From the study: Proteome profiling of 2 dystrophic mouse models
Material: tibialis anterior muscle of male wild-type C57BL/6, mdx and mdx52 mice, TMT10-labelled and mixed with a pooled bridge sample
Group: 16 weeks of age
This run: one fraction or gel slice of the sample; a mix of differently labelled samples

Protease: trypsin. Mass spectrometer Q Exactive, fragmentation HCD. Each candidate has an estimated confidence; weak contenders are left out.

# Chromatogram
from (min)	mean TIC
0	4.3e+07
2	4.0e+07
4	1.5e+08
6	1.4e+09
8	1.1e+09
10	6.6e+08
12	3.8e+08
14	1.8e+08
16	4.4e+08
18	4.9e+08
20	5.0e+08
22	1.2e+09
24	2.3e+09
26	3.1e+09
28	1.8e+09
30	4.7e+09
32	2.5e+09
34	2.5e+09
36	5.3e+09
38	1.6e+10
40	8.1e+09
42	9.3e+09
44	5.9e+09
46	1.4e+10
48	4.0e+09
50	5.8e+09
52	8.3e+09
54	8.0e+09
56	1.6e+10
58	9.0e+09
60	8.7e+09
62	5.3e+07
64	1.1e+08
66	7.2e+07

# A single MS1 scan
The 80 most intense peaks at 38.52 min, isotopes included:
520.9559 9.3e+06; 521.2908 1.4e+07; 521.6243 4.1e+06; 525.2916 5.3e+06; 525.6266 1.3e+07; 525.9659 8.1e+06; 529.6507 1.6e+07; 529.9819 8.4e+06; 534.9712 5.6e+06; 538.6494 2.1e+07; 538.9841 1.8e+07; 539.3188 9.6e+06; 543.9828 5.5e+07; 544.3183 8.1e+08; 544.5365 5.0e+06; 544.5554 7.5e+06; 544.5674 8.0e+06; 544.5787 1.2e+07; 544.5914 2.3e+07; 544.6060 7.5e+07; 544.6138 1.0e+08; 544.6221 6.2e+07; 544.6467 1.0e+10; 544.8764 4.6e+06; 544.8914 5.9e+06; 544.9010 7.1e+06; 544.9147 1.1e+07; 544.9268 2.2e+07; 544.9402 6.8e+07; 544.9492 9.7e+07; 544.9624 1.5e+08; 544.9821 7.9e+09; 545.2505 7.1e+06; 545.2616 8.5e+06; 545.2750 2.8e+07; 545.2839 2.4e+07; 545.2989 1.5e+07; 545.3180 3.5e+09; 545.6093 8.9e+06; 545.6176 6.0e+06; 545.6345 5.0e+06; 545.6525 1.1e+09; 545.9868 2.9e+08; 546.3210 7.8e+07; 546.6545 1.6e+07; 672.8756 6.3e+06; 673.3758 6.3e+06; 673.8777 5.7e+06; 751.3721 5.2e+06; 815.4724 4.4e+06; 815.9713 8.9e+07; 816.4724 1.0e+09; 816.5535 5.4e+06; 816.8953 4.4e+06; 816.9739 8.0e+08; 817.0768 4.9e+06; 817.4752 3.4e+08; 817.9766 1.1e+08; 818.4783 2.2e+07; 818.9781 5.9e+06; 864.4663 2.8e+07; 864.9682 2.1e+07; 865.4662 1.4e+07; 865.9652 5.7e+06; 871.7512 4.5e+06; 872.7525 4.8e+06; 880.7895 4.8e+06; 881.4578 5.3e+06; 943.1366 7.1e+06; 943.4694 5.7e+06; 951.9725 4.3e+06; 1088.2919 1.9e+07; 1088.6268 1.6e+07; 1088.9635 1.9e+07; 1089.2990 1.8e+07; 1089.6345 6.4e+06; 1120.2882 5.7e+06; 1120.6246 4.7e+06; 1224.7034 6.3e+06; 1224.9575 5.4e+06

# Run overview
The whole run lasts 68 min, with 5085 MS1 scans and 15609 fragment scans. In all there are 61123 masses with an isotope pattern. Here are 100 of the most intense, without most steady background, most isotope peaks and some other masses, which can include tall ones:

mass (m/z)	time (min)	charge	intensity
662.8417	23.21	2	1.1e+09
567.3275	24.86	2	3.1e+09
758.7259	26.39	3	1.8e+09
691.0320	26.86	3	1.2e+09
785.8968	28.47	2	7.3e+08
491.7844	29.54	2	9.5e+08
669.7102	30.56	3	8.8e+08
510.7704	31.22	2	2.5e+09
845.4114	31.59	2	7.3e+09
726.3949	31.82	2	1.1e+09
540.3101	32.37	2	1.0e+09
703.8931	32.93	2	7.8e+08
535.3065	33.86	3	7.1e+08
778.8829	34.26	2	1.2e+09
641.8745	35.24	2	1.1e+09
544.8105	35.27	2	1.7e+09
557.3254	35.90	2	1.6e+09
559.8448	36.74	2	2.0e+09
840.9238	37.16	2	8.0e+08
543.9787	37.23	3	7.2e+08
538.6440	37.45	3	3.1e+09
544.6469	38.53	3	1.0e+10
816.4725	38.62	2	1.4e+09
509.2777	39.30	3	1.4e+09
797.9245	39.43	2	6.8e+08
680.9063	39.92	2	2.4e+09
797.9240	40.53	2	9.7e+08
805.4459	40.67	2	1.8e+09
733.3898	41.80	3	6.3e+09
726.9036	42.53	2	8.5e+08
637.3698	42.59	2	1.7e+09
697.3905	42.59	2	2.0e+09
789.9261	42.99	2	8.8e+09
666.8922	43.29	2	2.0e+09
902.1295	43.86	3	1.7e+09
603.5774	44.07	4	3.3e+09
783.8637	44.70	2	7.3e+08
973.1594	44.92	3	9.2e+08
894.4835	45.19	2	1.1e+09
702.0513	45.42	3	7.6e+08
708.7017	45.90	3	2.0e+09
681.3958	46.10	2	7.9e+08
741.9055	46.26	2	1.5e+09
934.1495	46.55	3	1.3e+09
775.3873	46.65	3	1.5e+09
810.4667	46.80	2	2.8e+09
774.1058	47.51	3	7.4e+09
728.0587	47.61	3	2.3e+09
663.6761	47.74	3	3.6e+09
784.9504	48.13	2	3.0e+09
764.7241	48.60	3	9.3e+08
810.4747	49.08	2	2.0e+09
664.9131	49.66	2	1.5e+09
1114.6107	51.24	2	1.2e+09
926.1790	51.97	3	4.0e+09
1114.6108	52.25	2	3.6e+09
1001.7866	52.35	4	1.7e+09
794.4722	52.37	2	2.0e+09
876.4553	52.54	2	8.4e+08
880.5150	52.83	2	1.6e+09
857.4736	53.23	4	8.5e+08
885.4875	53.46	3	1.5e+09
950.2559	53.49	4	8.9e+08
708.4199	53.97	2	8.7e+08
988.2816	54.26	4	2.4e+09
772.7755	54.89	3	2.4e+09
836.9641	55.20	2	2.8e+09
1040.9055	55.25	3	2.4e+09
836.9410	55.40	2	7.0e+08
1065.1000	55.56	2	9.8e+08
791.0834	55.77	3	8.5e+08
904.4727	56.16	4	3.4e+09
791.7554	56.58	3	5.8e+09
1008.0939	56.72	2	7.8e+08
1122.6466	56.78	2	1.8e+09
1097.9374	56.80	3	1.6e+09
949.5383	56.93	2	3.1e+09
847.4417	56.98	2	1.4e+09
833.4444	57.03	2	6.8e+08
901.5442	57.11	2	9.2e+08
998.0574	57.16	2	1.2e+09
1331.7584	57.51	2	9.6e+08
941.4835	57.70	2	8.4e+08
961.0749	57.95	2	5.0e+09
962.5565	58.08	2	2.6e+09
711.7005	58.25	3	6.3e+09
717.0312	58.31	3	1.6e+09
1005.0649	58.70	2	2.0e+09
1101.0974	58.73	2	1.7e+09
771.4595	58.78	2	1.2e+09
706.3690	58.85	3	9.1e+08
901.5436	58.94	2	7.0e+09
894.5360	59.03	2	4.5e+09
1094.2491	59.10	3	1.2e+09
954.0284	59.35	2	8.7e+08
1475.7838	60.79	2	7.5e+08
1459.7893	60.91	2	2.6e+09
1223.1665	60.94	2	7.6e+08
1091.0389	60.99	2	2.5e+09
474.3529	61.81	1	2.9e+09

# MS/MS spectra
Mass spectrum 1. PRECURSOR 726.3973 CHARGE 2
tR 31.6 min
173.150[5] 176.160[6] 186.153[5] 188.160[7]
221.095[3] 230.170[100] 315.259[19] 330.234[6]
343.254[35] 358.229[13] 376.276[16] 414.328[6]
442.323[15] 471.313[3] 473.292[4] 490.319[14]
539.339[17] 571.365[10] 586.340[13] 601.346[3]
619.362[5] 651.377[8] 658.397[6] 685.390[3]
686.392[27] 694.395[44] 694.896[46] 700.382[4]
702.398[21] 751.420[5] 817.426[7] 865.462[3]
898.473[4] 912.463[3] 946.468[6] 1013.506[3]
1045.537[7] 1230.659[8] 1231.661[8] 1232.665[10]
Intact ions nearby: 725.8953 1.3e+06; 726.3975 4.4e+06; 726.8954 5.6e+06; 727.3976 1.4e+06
Fragment annotation:
intact tag 230.17
a(1) 315.26
b(1) 343.25
y(1) 376.28
a(2) 414.33
b(2) 442.32
y(2)-NH3 473.29
y(2) 490.32
b(3) 571.37
y(3)-H2O 601.35
y(3) 619.36
a(4) 658.40
b(4) 686.39
p-CH4SO(2+) 694.40
p-CH4SO(2+) 13C 694.90
y(4)-CH4SO 702.40
y(5)-CH4SO 817.43
b(6)-CH4SO 898.47
y(6)-CH4SO 946.47
y(7)-CH4SO 1045.54
Call: [+229.1629]-LVEDM[+15.9949]ENK[+229.1629] - 99%
Source protein: F-actin-capping protein subunit beta (Capzb, P47757)

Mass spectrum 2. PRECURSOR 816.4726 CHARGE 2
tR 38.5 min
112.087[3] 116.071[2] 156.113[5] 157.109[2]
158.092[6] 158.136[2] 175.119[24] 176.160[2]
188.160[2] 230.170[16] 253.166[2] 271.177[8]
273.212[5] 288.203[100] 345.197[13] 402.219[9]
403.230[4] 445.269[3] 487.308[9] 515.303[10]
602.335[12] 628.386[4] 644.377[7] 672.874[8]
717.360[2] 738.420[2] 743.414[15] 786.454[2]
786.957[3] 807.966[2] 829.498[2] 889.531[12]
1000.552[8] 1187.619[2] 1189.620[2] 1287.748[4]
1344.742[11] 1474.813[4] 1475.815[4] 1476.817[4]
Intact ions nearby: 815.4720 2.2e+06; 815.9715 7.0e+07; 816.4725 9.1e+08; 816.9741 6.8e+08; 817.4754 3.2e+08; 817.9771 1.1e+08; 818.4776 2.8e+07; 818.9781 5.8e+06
Fragment annotation:
immonium R-NH3 112.09
y(1)-H2O 157.11
y(1)-NH3 158.09
y(1) 175.12
intact tag 230.17
y(2)-NH3 271.18
y(2) 288.20
b(1) 345.20
b(2) 402.22
y(3) 403.23
y(5)(2+) 445.27
a(3) 487.31
b(3) 515.30
internal DK[+229.1629]E 602.34
b(4) 628.39
y(9)(2+) 644.38
b(8)(2+) 672.87
internal DK[+229.1629]ED 717.36
b(5) 743.41
p-NH3(2+) 807.97
y(5) 889.53
y(9) 1287.75
b(8) 1344.74
Call: [+229.1629]-DGIIDK[+229.1629]EDLR - 99%
Source protein: Myosin regulatory light chain 11 (Myl11, P97457)

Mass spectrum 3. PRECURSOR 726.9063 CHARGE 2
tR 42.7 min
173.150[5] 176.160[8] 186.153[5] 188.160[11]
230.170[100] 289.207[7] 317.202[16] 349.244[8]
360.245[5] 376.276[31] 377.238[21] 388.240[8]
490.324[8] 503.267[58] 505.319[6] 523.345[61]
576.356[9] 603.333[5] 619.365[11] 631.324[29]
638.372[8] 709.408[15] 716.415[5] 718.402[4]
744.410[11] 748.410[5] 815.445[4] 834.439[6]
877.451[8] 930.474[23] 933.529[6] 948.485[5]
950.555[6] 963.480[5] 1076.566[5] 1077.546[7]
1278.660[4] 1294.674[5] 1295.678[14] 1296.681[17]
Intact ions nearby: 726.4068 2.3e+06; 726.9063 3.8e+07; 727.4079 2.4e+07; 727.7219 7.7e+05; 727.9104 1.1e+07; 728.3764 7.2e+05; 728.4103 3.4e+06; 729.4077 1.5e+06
Fragment annotation:
intact tag 230.17
a(1) 349.24
y(1) 376.28
b(1) 377.24
b(2) 490.32
y(2) 505.32
y(3) 576.36
b(3) 619.37
b(4) 748.41
y(5) 834.44
b(5) 877.45
b(6)-H2O 930.47
b(6) 948.49
y(6) 963.48
y(7) 1076.57
Call: [+229.1629]-FLEEEAEK[+229.1629] - 99%
Source protein: Plectin (Plec, Q9QXS1)

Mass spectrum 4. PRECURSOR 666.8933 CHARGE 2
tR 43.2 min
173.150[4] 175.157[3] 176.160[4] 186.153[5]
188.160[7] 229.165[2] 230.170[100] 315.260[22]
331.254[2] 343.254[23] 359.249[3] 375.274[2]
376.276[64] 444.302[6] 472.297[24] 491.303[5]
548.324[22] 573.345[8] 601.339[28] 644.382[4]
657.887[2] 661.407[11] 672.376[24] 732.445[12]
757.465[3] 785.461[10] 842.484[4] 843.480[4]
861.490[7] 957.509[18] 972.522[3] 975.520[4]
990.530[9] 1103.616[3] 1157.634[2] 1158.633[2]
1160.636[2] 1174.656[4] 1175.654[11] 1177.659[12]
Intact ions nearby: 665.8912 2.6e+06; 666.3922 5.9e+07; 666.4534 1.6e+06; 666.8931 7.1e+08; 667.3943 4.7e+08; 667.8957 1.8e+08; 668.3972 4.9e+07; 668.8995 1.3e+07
Fragment annotation:
intact tag 230.17
a(1) 315.26
b(1) 343.25
y(1)-NH3 359.25
y(1) 376.28
a(2) 444.30
b(2) 472.30
y(2) 491.30
y(3) 548.32
a(3) 573.35
b(3) 601.34
y(4)-NH3 644.38
p-H2O(2+) 657.89
y(4) 661.41
b(4) 672.38
y(5) 732.45
a(5) 757.47
b(5) 785.46
b(6) 842.48
y(6)-H2O 843.48
y(6) 861.49
b(7) 957.51
y(7)-H2O 972.52
y(7) 990.53
Call: [+229.1629]-IEEALGDK[+229.1629] - 99%
Source protein: Beta-enolase (Eno3, P21550)

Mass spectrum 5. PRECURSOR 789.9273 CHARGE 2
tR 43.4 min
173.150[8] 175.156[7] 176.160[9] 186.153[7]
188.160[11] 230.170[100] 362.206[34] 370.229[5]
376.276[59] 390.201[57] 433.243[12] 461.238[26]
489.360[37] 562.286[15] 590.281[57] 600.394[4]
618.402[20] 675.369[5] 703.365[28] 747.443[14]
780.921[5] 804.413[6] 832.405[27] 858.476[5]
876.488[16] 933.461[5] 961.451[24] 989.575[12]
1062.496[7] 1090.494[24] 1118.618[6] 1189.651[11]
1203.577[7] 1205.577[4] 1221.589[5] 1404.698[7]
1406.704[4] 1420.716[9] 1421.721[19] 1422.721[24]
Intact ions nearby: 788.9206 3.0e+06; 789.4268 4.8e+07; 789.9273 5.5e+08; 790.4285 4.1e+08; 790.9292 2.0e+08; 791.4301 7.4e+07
Fragment annotation:
intact tag 230.17
a(1) 362.21
y(1) 376.28
b(1) 390.20
a(2) 433.24
b(2) 461.24
y(2) 489.36
a(3) 562.29
b(3) 590.28
y(3)-H2O 600.39
y(3) 618.40
a(4) 675.37
b(4) 703.37
y(4) 747.44
p-H2O(2+) 780.92
a(5) 804.41
b(5) 832.41
y(5)-H2O 858.48
y(5) 876.49
a(6) 933.46
b(6) 961.45
y(6) 989.58
a(7) 1062.50
b(7) 1090.49
y(7) 1118.62
y(8) 1189.65
b(8) 1203.58
Call: [+229.1629]-C[+57.0215]AELEEELK[+229.1629] - 99%
Source protein: Tropomyosin alpha-1 chain (Tpm1, P58771)

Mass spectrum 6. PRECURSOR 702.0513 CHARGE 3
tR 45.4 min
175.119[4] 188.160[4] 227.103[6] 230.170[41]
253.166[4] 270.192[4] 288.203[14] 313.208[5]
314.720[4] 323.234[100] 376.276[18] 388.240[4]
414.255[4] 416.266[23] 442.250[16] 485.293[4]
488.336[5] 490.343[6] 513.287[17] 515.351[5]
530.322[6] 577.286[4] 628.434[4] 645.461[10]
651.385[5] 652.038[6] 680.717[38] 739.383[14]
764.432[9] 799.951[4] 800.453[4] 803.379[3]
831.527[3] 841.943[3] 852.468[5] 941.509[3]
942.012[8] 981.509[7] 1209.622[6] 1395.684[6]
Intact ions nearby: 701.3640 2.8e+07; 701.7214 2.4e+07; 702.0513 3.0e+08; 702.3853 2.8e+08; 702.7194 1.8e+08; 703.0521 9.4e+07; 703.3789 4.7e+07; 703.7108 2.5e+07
Fragment annotation:
internal PE 227.10
intact tag 230.17
internal LR 270.19
y(3)-NH3(2+) 314.72
y(3)(2+) 323.23
y(1) 376.28
y(5)(2+) 416.27
b(2)-CH4SO 442.25
b(3)-CH4SO 513.29
y(2)-NH3 515.35
y(7)(2+) 530.32
b(3) 577.29
y(3)-NH3 628.43
y(3) 645.46
y(9)(2+) 651.39
p-CH4SO(3+) 680.72
b(5)-CH4SO 739.38
y(11)(2+) 764.43
y(12)(2+) 799.95
y(12)(2+) 13C 800.45
b(5) 803.38
y(5) 831.53
b(6)-CH4SO 852.47
b(7)-CH4SO 981.51
b(9)-CH4SO 1209.62
b(11)-CH4SO 1395.68
Call: [+229.1629]-M[+15.9949]EAPEIELDADLRK[+229.1629] - 99%
Source protein: Titin (Ttn, A2ASS6)

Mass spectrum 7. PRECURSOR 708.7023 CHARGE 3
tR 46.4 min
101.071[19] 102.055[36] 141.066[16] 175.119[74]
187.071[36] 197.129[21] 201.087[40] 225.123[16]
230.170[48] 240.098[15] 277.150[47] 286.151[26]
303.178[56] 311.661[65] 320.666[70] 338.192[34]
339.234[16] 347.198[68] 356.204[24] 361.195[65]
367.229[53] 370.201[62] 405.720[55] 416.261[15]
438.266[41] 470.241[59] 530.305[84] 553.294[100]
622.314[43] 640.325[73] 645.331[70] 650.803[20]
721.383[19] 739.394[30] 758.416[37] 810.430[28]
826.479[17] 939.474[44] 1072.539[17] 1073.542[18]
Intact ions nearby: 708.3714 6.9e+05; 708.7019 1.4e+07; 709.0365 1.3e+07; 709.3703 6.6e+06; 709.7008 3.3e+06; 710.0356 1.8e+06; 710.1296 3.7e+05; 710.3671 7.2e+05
Fragment annotation:
immonium Q 101.07
immonium E 102.06
y(1) 175.12
internal AD 187.07
internal AE 201.09
intact tag 230.17
b(3)(2+) 277.15
y(2)-NH3 286.15
y(2) 303.18
b(4)-H2O(2+) 311.66
b(4)(2+) 320.67
a(1) 339.23
b(5)-H2O(2+) 361.20
b(1) 367.23
b(5)(2+) 370.20
b(6)(2+) 405.72
y(3) 416.26
b(2) 438.27
b(7)(2+) 470.24
y(4) 530.31
b(3) 553.29
b(4)-H2O 622.31
b(4) 640.33
y(5) 645.33
b(5)-H2O 721.38
b(5) 739.39
y(6) 758.42
b(6) 810.43
b(7) 939.47
y(9) 1072.54
y(9) 13C 1073.54
Call: [+229.1629]-HADSVAELGEQIDNLQR - 99%
Source protein: Myosin-4 (Myh4, Q5SX39) (or a close relative)

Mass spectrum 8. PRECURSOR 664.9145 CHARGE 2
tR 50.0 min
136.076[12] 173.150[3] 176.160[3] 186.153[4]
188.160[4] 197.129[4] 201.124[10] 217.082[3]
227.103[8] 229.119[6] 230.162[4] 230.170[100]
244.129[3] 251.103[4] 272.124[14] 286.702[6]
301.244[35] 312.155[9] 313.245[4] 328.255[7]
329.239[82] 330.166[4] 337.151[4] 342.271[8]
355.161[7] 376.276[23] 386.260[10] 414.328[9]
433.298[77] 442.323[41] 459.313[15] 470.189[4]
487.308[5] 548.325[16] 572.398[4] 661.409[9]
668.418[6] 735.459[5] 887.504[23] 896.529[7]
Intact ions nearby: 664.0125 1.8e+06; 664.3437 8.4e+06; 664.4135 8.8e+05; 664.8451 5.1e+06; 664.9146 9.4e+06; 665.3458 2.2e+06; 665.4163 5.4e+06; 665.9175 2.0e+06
Fragment annotation:
internal LN[+0.9840]-CO 201.12
internal PE 227.10
internal LN[+0.9840] 229.12
intact tag 230.17
a(1) 301.24
b(1) 329.24
y(1) 376.28
a(2) 414.33
y(2) 433.30
b(2) 442.32
y(3) 548.33
y(4) 661.41
b(4) 668.42
y(6) 887.50
b(6) 896.53
Call: [+229.1629]-VIPELN[+0.9840]GK[+229.1629] - 99%
Source protein: Glyceraldehyde-3-phosphate dehydrogenase (Gapdh, P16858)

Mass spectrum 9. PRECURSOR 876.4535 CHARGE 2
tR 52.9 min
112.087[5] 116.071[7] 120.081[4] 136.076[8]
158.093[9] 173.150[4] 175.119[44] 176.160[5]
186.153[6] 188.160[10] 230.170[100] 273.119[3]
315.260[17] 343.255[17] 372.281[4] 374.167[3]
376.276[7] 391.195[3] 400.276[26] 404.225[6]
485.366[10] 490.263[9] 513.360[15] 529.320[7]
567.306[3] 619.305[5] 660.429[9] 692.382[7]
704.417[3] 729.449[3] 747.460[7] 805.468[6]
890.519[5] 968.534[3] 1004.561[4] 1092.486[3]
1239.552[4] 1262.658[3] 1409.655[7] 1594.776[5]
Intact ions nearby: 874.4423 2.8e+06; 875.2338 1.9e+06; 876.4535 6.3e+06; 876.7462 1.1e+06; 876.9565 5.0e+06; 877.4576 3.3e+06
Fragment annotation:
immonium R-NH3 112.09
immonium F 120.08
y(1)-NH3 158.09
y(1) 175.12
intact tag 230.17
y(2)-NH3 273.12
a(1) 315.26
b(1) 343.26
a(2) 372.28
y(3)-NH3 374.17
y(3) 391.20
b(2) 400.28
a(3) 485.37
y(4) 490.26
b(3) 513.36
y(5) 619.31
b(4) 660.43
b(5)-H2O 729.45
b(5) 747.46
b(6) 890.52
b(7) 1004.56
y(9) 1092.49
y(10) 1239.55
b(9) 1262.66
y(12) 1409.66
Call: [+229.1629]-IGIFSE[+14.0157]NEEVTDR - 90%
Source protein: Sarcoplasmic/endoplasmic reticulum calcium ATPase 1 (Atp2a1, Q8R429)

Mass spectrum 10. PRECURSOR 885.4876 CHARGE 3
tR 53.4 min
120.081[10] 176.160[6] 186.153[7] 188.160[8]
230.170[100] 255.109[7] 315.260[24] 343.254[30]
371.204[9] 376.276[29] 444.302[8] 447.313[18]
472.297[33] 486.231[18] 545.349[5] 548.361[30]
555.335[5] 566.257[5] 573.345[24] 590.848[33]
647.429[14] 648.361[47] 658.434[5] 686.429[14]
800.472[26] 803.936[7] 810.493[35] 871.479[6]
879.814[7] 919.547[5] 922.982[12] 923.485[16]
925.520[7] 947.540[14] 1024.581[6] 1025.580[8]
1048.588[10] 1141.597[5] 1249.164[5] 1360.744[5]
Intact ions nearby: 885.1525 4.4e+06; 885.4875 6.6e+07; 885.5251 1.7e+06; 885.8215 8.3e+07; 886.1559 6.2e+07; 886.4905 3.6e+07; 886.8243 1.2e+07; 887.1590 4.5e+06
Fragment annotation:
immonium F 120.08
intact tag 230.17
a(1) 315.26
b(1) 343.25
internal DRV 371.20
y(1) 376.28
a(2) 444.30
y(2) 447.31
b(2) 472.30
internal VDDR 486.23
a(3) 545.35
y(3) 548.36
b(3)-H2O 555.34
b(3) 573.35
y(8)(2+) 590.85
y(4) 647.43
y(9)(2+) 648.36
a(4) 658.43
b(4) 686.43
b(5) 800.47
y(12)(2+) 803.94
y(5) 810.49
p-NH3(3+) 879.81
a(6) 919.55
b(14)(2+) 922.98
b(14)(2+) 13C 923.49
y(6) 925.52
b(6) 947.54
y(7) 1024.58
y(7) 13C 1025.58
b(7) 1048.59
Call: [+229.1629]-IETLNFTPVDDRVDYVTAK[+229.1629] - 99%
Source protein: Nebulin (Neb, A0A571BF58)

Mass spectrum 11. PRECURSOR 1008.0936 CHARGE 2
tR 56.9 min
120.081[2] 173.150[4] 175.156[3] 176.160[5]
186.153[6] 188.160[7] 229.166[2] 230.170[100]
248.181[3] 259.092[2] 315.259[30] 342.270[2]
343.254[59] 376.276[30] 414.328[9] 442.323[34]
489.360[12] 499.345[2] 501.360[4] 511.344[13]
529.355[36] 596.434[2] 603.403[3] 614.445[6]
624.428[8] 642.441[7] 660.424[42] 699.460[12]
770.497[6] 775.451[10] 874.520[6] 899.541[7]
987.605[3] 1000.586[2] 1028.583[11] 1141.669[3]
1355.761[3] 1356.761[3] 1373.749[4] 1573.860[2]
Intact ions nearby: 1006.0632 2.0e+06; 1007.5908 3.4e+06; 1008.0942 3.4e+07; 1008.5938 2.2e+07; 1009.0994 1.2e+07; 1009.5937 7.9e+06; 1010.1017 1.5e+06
Fragment annotation:
intact tag 230.17
internal EE 259.09
a(1) 315.26
b(1) 343.25
y(1) 376.28
a(2) 414.33
b(2) 442.32
y(2) 489.36
a(3) 501.36
b(3)-H2O 511.34
b(3) 529.36
y(3) 603.40
a(4) 614.45
b(4)-H2O 624.43
b(4) 642.44
y(4) 660.42
b(5) 699.46
b(6) 770.50
y(5) 775.45
y(6) 874.52
b(7) 899.54
y(7) 987.61
a(8) 1000.59
b(8) 1028.58
b(9) 1141.67
b(11) 1355.76
b(11) 13C 1356.76
y(11) 1373.75
y(13) 1573.86
Call: [+229.1629]-LVSIGAEEIVDGNLK[+229.1629] - 99%
Source protein: Alpha-actinin-3 (Actn3, O88990)

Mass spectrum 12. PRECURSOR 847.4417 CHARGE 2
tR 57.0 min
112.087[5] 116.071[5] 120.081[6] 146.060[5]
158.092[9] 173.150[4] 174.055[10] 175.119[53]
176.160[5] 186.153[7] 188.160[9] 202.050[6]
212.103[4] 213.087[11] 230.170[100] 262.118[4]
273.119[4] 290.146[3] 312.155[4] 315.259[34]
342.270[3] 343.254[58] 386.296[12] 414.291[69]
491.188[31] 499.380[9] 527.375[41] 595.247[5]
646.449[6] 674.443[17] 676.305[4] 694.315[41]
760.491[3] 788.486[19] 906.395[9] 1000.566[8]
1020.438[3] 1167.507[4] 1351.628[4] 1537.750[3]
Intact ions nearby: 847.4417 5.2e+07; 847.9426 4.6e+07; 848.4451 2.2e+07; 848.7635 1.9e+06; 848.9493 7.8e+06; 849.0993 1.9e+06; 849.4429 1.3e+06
Fragment annotation:
immonium R-NH3 112.09
immonium F 120.08
y(1)-NH3 158.09
y(1) 175.12
internal NP 212.10
internal PD 213.09
intact tag 230.17
internal FN 262.12
y(2)-NH3 273.12
y(2) 290.15
internal PDV 312.16
a(1) 315.26
b(1) 343.25
a(2) 386.30
b(2) 414.29
y(3)-NH3 491.19
a(3) 499.38
b(3) 527.38
y(4) 595.25
a(4) 646.45
b(4) 674.44
y(5) 694.32
a(5) 760.49
b(5) 788.49
y(7) 906.40
b(7) 1000.57
y(8) 1020.44
y(9) 1167.51
y(11) 1351.63
Call: [+229.1629]-LALFNPDVSW[+31.9898]DR - 90%
Source protein: Cytochrome c oxidase subunit NDUFA4 (Ndufa4, Q62425)

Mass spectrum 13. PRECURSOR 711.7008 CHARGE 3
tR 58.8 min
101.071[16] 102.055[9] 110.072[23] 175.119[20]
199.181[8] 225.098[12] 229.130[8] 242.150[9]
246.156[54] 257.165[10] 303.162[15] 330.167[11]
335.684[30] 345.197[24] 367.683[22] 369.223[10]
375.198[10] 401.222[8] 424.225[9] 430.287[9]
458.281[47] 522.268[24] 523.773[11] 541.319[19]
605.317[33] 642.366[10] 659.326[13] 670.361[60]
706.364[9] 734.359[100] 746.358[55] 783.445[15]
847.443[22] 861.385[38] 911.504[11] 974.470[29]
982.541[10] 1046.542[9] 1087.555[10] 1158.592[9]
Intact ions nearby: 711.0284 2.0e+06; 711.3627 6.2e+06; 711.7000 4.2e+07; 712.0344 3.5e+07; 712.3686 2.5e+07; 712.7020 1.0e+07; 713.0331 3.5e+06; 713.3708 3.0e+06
Fragment annotation:
immonium Q 101.07
immonium E 102.06
immonium H 110.07
y(1) 175.12
internal SH 225.10
y(2)-NH3 229.13
internal LQ 242.15
y(2) 246.16
y(5)(2+) 330.17
b(1) 345.20
y(3) 375.20
a(2) 430.29
b(2) 458.28
y(4) 522.27
b(3)-CH4SO 541.32
b(3) 605.32
y(5) 659.33
b(4)-CH4SO 670.36
a(4) 706.36
b(4) 734.36
y(6) 746.36
b(5)-CH4SO 783.45
b(5) 847.44
y(7) 861.39
b(6)-CH4SO 911.50
y(8) 974.47
b(7)-CH4SO 982.54
b(7) 1046.54
y(9) 1087.56
y(10) 1158.59
Call: [+229.1629]-DLM[+15.9949]ELQALIDSHFEAR - 99%
Source protein: Troponin T, fast skeletal muscle (Tnnt3, Q9QZ47)

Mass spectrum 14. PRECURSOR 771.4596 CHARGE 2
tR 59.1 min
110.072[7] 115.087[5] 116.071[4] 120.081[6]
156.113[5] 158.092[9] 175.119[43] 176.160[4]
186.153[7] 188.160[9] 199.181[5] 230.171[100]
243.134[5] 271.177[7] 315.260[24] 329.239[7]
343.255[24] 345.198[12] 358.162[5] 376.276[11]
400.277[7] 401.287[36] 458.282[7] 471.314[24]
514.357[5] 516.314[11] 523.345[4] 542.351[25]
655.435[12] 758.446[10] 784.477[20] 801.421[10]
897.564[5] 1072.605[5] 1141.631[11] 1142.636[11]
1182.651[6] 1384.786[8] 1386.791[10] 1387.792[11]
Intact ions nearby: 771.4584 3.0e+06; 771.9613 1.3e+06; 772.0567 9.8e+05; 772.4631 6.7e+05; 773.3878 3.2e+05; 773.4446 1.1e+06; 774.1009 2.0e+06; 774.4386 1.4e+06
Fragment annotation:
y(1)-NH3 158.09
y(1) 175.12
intact tag 230.17
internal IE 243.13
y(2)-NH3 271.18
a(1) 315.26
b(1) 343.26
internal LED 358.16
y(3) 401.29
b(2) 471.31
a(3) 514.36
y(4) 516.31
b(3) 542.35
b(4) 655.44
y(6) 758.45
b(5) 784.48
b(6) 897.56
b(8) 1141.63
b(8) 13C 1142.64
Call: [+229.1629]-IQAIELEDLLR - 99%
Source protein: Biglycan (Bgn, P28653)

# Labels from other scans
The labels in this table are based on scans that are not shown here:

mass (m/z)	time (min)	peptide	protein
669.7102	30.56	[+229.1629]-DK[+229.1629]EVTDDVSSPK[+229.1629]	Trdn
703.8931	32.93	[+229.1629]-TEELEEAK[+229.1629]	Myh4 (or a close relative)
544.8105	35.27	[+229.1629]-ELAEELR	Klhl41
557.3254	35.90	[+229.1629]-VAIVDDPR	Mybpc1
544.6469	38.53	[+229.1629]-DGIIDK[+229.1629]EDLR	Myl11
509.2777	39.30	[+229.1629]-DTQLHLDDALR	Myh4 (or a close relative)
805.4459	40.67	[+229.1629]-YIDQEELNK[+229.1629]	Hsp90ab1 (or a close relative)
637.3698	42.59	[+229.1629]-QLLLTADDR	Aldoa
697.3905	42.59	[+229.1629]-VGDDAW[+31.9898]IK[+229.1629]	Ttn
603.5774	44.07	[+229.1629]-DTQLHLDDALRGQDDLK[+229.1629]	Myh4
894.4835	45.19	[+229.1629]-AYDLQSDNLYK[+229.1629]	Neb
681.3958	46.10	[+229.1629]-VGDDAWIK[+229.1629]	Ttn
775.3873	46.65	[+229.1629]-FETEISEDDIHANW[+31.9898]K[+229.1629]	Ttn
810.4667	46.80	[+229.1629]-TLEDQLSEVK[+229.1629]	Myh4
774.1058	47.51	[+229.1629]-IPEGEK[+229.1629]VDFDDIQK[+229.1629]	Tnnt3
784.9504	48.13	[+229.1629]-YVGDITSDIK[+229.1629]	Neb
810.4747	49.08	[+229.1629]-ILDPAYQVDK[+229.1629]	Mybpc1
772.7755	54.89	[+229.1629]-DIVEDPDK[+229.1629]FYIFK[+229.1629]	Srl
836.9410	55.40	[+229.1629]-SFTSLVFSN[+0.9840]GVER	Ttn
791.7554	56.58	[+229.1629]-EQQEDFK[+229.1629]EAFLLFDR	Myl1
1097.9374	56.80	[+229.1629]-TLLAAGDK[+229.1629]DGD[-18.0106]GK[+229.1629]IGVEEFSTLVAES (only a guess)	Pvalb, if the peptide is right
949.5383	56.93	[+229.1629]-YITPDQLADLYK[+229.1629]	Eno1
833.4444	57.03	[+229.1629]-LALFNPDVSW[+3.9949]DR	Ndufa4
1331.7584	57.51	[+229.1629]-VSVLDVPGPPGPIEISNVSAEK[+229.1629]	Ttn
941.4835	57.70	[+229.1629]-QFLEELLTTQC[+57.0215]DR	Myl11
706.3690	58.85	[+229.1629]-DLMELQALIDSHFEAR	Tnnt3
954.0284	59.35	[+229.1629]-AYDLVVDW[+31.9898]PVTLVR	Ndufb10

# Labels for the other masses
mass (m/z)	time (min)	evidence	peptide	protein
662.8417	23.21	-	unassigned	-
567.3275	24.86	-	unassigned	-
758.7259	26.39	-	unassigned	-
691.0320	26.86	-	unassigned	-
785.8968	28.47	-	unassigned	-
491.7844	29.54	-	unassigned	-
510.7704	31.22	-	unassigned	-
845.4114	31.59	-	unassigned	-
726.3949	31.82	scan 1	[+229.1629]-LVEDM[+15.9949]ENK[+229.1629]	Capzb
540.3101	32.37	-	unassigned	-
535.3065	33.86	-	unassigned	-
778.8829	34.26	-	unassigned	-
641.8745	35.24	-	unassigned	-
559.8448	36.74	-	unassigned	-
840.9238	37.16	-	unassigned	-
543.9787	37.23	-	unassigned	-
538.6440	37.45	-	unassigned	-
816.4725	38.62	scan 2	[+229.1629]-DGIIDK[+229.1629]EDLR	Myl11
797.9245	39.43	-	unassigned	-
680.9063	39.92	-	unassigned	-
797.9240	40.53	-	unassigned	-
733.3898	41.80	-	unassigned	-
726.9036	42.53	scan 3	[+229.1629]-FLEEEAEK[+229.1629]	Plec
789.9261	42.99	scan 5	[+229.1629]-C[+57.0215]AELEEELK[+229.1629]	Tpm1
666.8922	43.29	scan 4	[+229.1629]-IEEALGDK[+229.1629]	Eno3
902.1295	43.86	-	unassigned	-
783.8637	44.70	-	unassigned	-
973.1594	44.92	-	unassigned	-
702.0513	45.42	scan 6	[+229.1629]-M[+15.9949]EAPEIELDADLRK[+229.1629]	Ttn
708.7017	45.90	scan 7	[+229.1629]-HADSVAELGEQIDNLQR	Myh4 (or a close relative)
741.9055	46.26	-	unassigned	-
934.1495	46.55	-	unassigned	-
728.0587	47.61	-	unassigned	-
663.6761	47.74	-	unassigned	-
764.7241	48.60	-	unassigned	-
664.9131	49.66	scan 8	[+229.1629]-VIPELN[+0.9840]GK[+229.1629]	Gapdh
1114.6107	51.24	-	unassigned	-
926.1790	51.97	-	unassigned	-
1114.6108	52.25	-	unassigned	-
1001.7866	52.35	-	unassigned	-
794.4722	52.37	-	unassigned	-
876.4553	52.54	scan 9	[+229.1629]-IGIFSE[+14.0157]NEEVTDR	Atp2a1
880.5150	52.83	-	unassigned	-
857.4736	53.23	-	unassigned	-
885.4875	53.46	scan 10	[+229.1629]-IETLNFTPVDDRVDYVTAK[+229.1629]	Neb
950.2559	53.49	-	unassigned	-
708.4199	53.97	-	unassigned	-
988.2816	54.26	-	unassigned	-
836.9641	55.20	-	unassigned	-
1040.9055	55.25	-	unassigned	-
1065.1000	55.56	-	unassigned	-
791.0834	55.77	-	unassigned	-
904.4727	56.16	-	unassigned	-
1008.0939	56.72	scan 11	[+229.1629]-LVSIGAEEIVDGNLK[+229.1629]	Actn3
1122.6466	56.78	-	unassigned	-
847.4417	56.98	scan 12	[+229.1629]-LALFNPDVSW[+31.9898]DR	Ndufa4
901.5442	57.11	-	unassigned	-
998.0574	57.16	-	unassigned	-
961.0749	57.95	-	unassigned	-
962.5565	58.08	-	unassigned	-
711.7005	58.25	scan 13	[+229.1629]-DLM[+15.9949]ELQALIDSHFEAR	Tnnt3
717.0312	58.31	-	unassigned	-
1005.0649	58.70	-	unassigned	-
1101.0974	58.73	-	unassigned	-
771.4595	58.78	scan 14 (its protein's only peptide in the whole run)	[+229.1629]-IQAIELEDLLR	Bgn (rests on one peptide)
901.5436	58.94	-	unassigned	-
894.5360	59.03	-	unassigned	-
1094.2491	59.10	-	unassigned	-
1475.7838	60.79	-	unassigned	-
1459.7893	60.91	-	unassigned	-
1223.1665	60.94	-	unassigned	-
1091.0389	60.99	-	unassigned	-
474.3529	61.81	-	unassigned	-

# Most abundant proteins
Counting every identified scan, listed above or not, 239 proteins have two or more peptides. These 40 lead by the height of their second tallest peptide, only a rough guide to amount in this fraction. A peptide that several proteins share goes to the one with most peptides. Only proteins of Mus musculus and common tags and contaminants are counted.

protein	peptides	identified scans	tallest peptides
Troponin T, fast skeletal muscle (Tnnt3, Q9QZ47)	4	25	7.4e+09 6.3e+09 3.6e+07
Myosin-4 (Myh4, Q5SX39)	89	187	3.3e+09 3.0e+09 2.8e+09
Actin, alpha skeletal muscle (Acta1, P68134)	13	39	3.7e+09 2.4e+09 1.6e+09
Myosin-binding protein C, slow-type (Mybpc1, Q6P6L5)	12	16	2.0e+09 1.6e+09 4.0e+07
Titin (Ttn, A2ASS6)	188	245	2.0e+09 1.5e+09 9.6e+08
Nebulin (Neb, A0A571BF58)	63	82	3.0e+09 1.5e+09 1.1e+09
Myosin regulatory light chain 11 (Myl11, P97457)	15	48	1.0e+10 8.4e+08 3.8e+08
Myosin light chain 1/3, skeletal muscle isoform (Myl1, P05977)	9	15	5.8e+09 5.0e+08 4.5e+07
Fructose-bisphosphate aldolase A (Aldoa, P05064)	8	12	1.7e+09 5.0e+08 4.0e+07
Tropomyosin alpha-1 chain (Tpm1, P58771)	23	38	8.8e+09 4.7e+08 3.5e+08
Alpha-actinin-3 (Actn3, O88990)	20	30	7.8e+08 2.8e+08 1.6e+08
Beta-enolase (Eno3, P21550)	11	15	2.0e+09 2.8e+08 1.7e+07
Glyceraldehyde-3-phosphate dehydrogenase (Gapdh, P16858)	5	9	1.5e+09 2.5e+08 4.7e+07
Parvalbumin alpha (Pvalb, P32848)	5	8	1.6e+09 2.3e+08 2.1e+08
Sarcoplasmic/endoplasmic reticulum calcium ATPase 1 (Atp2a1, Q8R429)	18	25	8.4e+08 1.5e+08 8.7e+07
Ryanodine receptor 1 (Ryr1, E9PZQ0)	16	22	2.4e+08 1.5e+08 1.0e+08
Glycogen phosphorylase, muscle form (Pygm, Q9WUB3)	16	18	3.8e+08 1.3e+08 1.3e+08
Non-selective voltage-gated ion channel VDAC1 (Vdac1, Q60932)	3	3	1.6e+08 1.3e+08 2.0e+07
Creatine kinase M-type (Ckm, P07310)	13	22	3.3e+09 1.2e+08 1.2e+08
Heat shock cognate 71 kDa protein (Hspa8, P63017)	6	7	2.8e+08 1.2e+08 2.3e+07
Albumin (Alb, P07724)	14	20	2.0e+08 1.1e+08 6.4e+07
Alpha-actinin-2 (Actn2, Q9JI91)	11	17	1.3e+08 1.0e+08 6.8e+07
Cytochrome c oxidase subunit NDUFA4 (Ndufa4, Q62425)	3	8	1.4e+09 1.0e+08 2.2e+06
Phosphoglucomutase-1 (Pgm1, Q9D0F9)	5	9	4.1e+08 9.0e+07 3.8e+06
Pyruvate kinase PKM (Pkm, P52480)	9	14	9.5e+07 8.9e+07 8.7e+07
ATP synthase F(1) complex subunit alpha, mitochondrial (Atp5f1a, Q03265)	10	12	1.1e+08 7.3e+07 5.9e+07
Plectin (Plec, Q9QXS1)	21	24	8.5e+08 7.2e+07 5.0e+07
Beta-globin (Hbbt1, A8DUK2)	3	4	2.0e+08 6.8e+07 4.3e+07
ATP synthase peripheral stalk subunit F6, mitochondrial (Atp5pf, P97450)	3	4	4.0e+08 6.5e+07 5.1e+06
Myosin-binding protein C, fast-type (Mybpc2, Q5XKE0)	12	14	1.7e+08 6.4e+07 2.4e+07
Desmin (Des, P31001)	5	8	2.3e+08 6.1e+07 2.7e+07
Myomesin-1 (Myom1, Q62234)	11	12	3.1e+08 6.0e+07 4.0e+07
Pyruvate dehydrogenase E1 component subunit beta, mitochondrial (Pdhb, Q9D051)	4	5	2.2e+09 6.0e+07 1.0e+07
Heat shock protein HSP 90-beta (Hsp90ab1, P11499) (or a close relative)	2	3	1.8e+09 5.6e+07
Myosin-1 (Myh1, Q5SX40)	20	30	5.1e+08 5.5e+07 4.5e+07
Aconitate hydratase, mitochondrial (Aco2, Q99KI0)	8	14	1.9e+08 5.0e+07 1.9e+07
T-complex protein 1 subunit epsilon (Cct5, P80316)	2	2	6.5e+07 4.9e+07
Propionyl-CoA carboxylase beta chain, mitochondrial (Pccb, Q99MN9)	3	4	2.4e+08 4.6e+07 6.1e+06
Glycogen debranching enzyme (Agl, F8VPN4)	6	10	1.6e+08 4.5e+07 2.3e+07
Tropomyosin alpha-4 chain (Tpm4, Q6IRU2)	2	4	1.3e+08 4.3e+07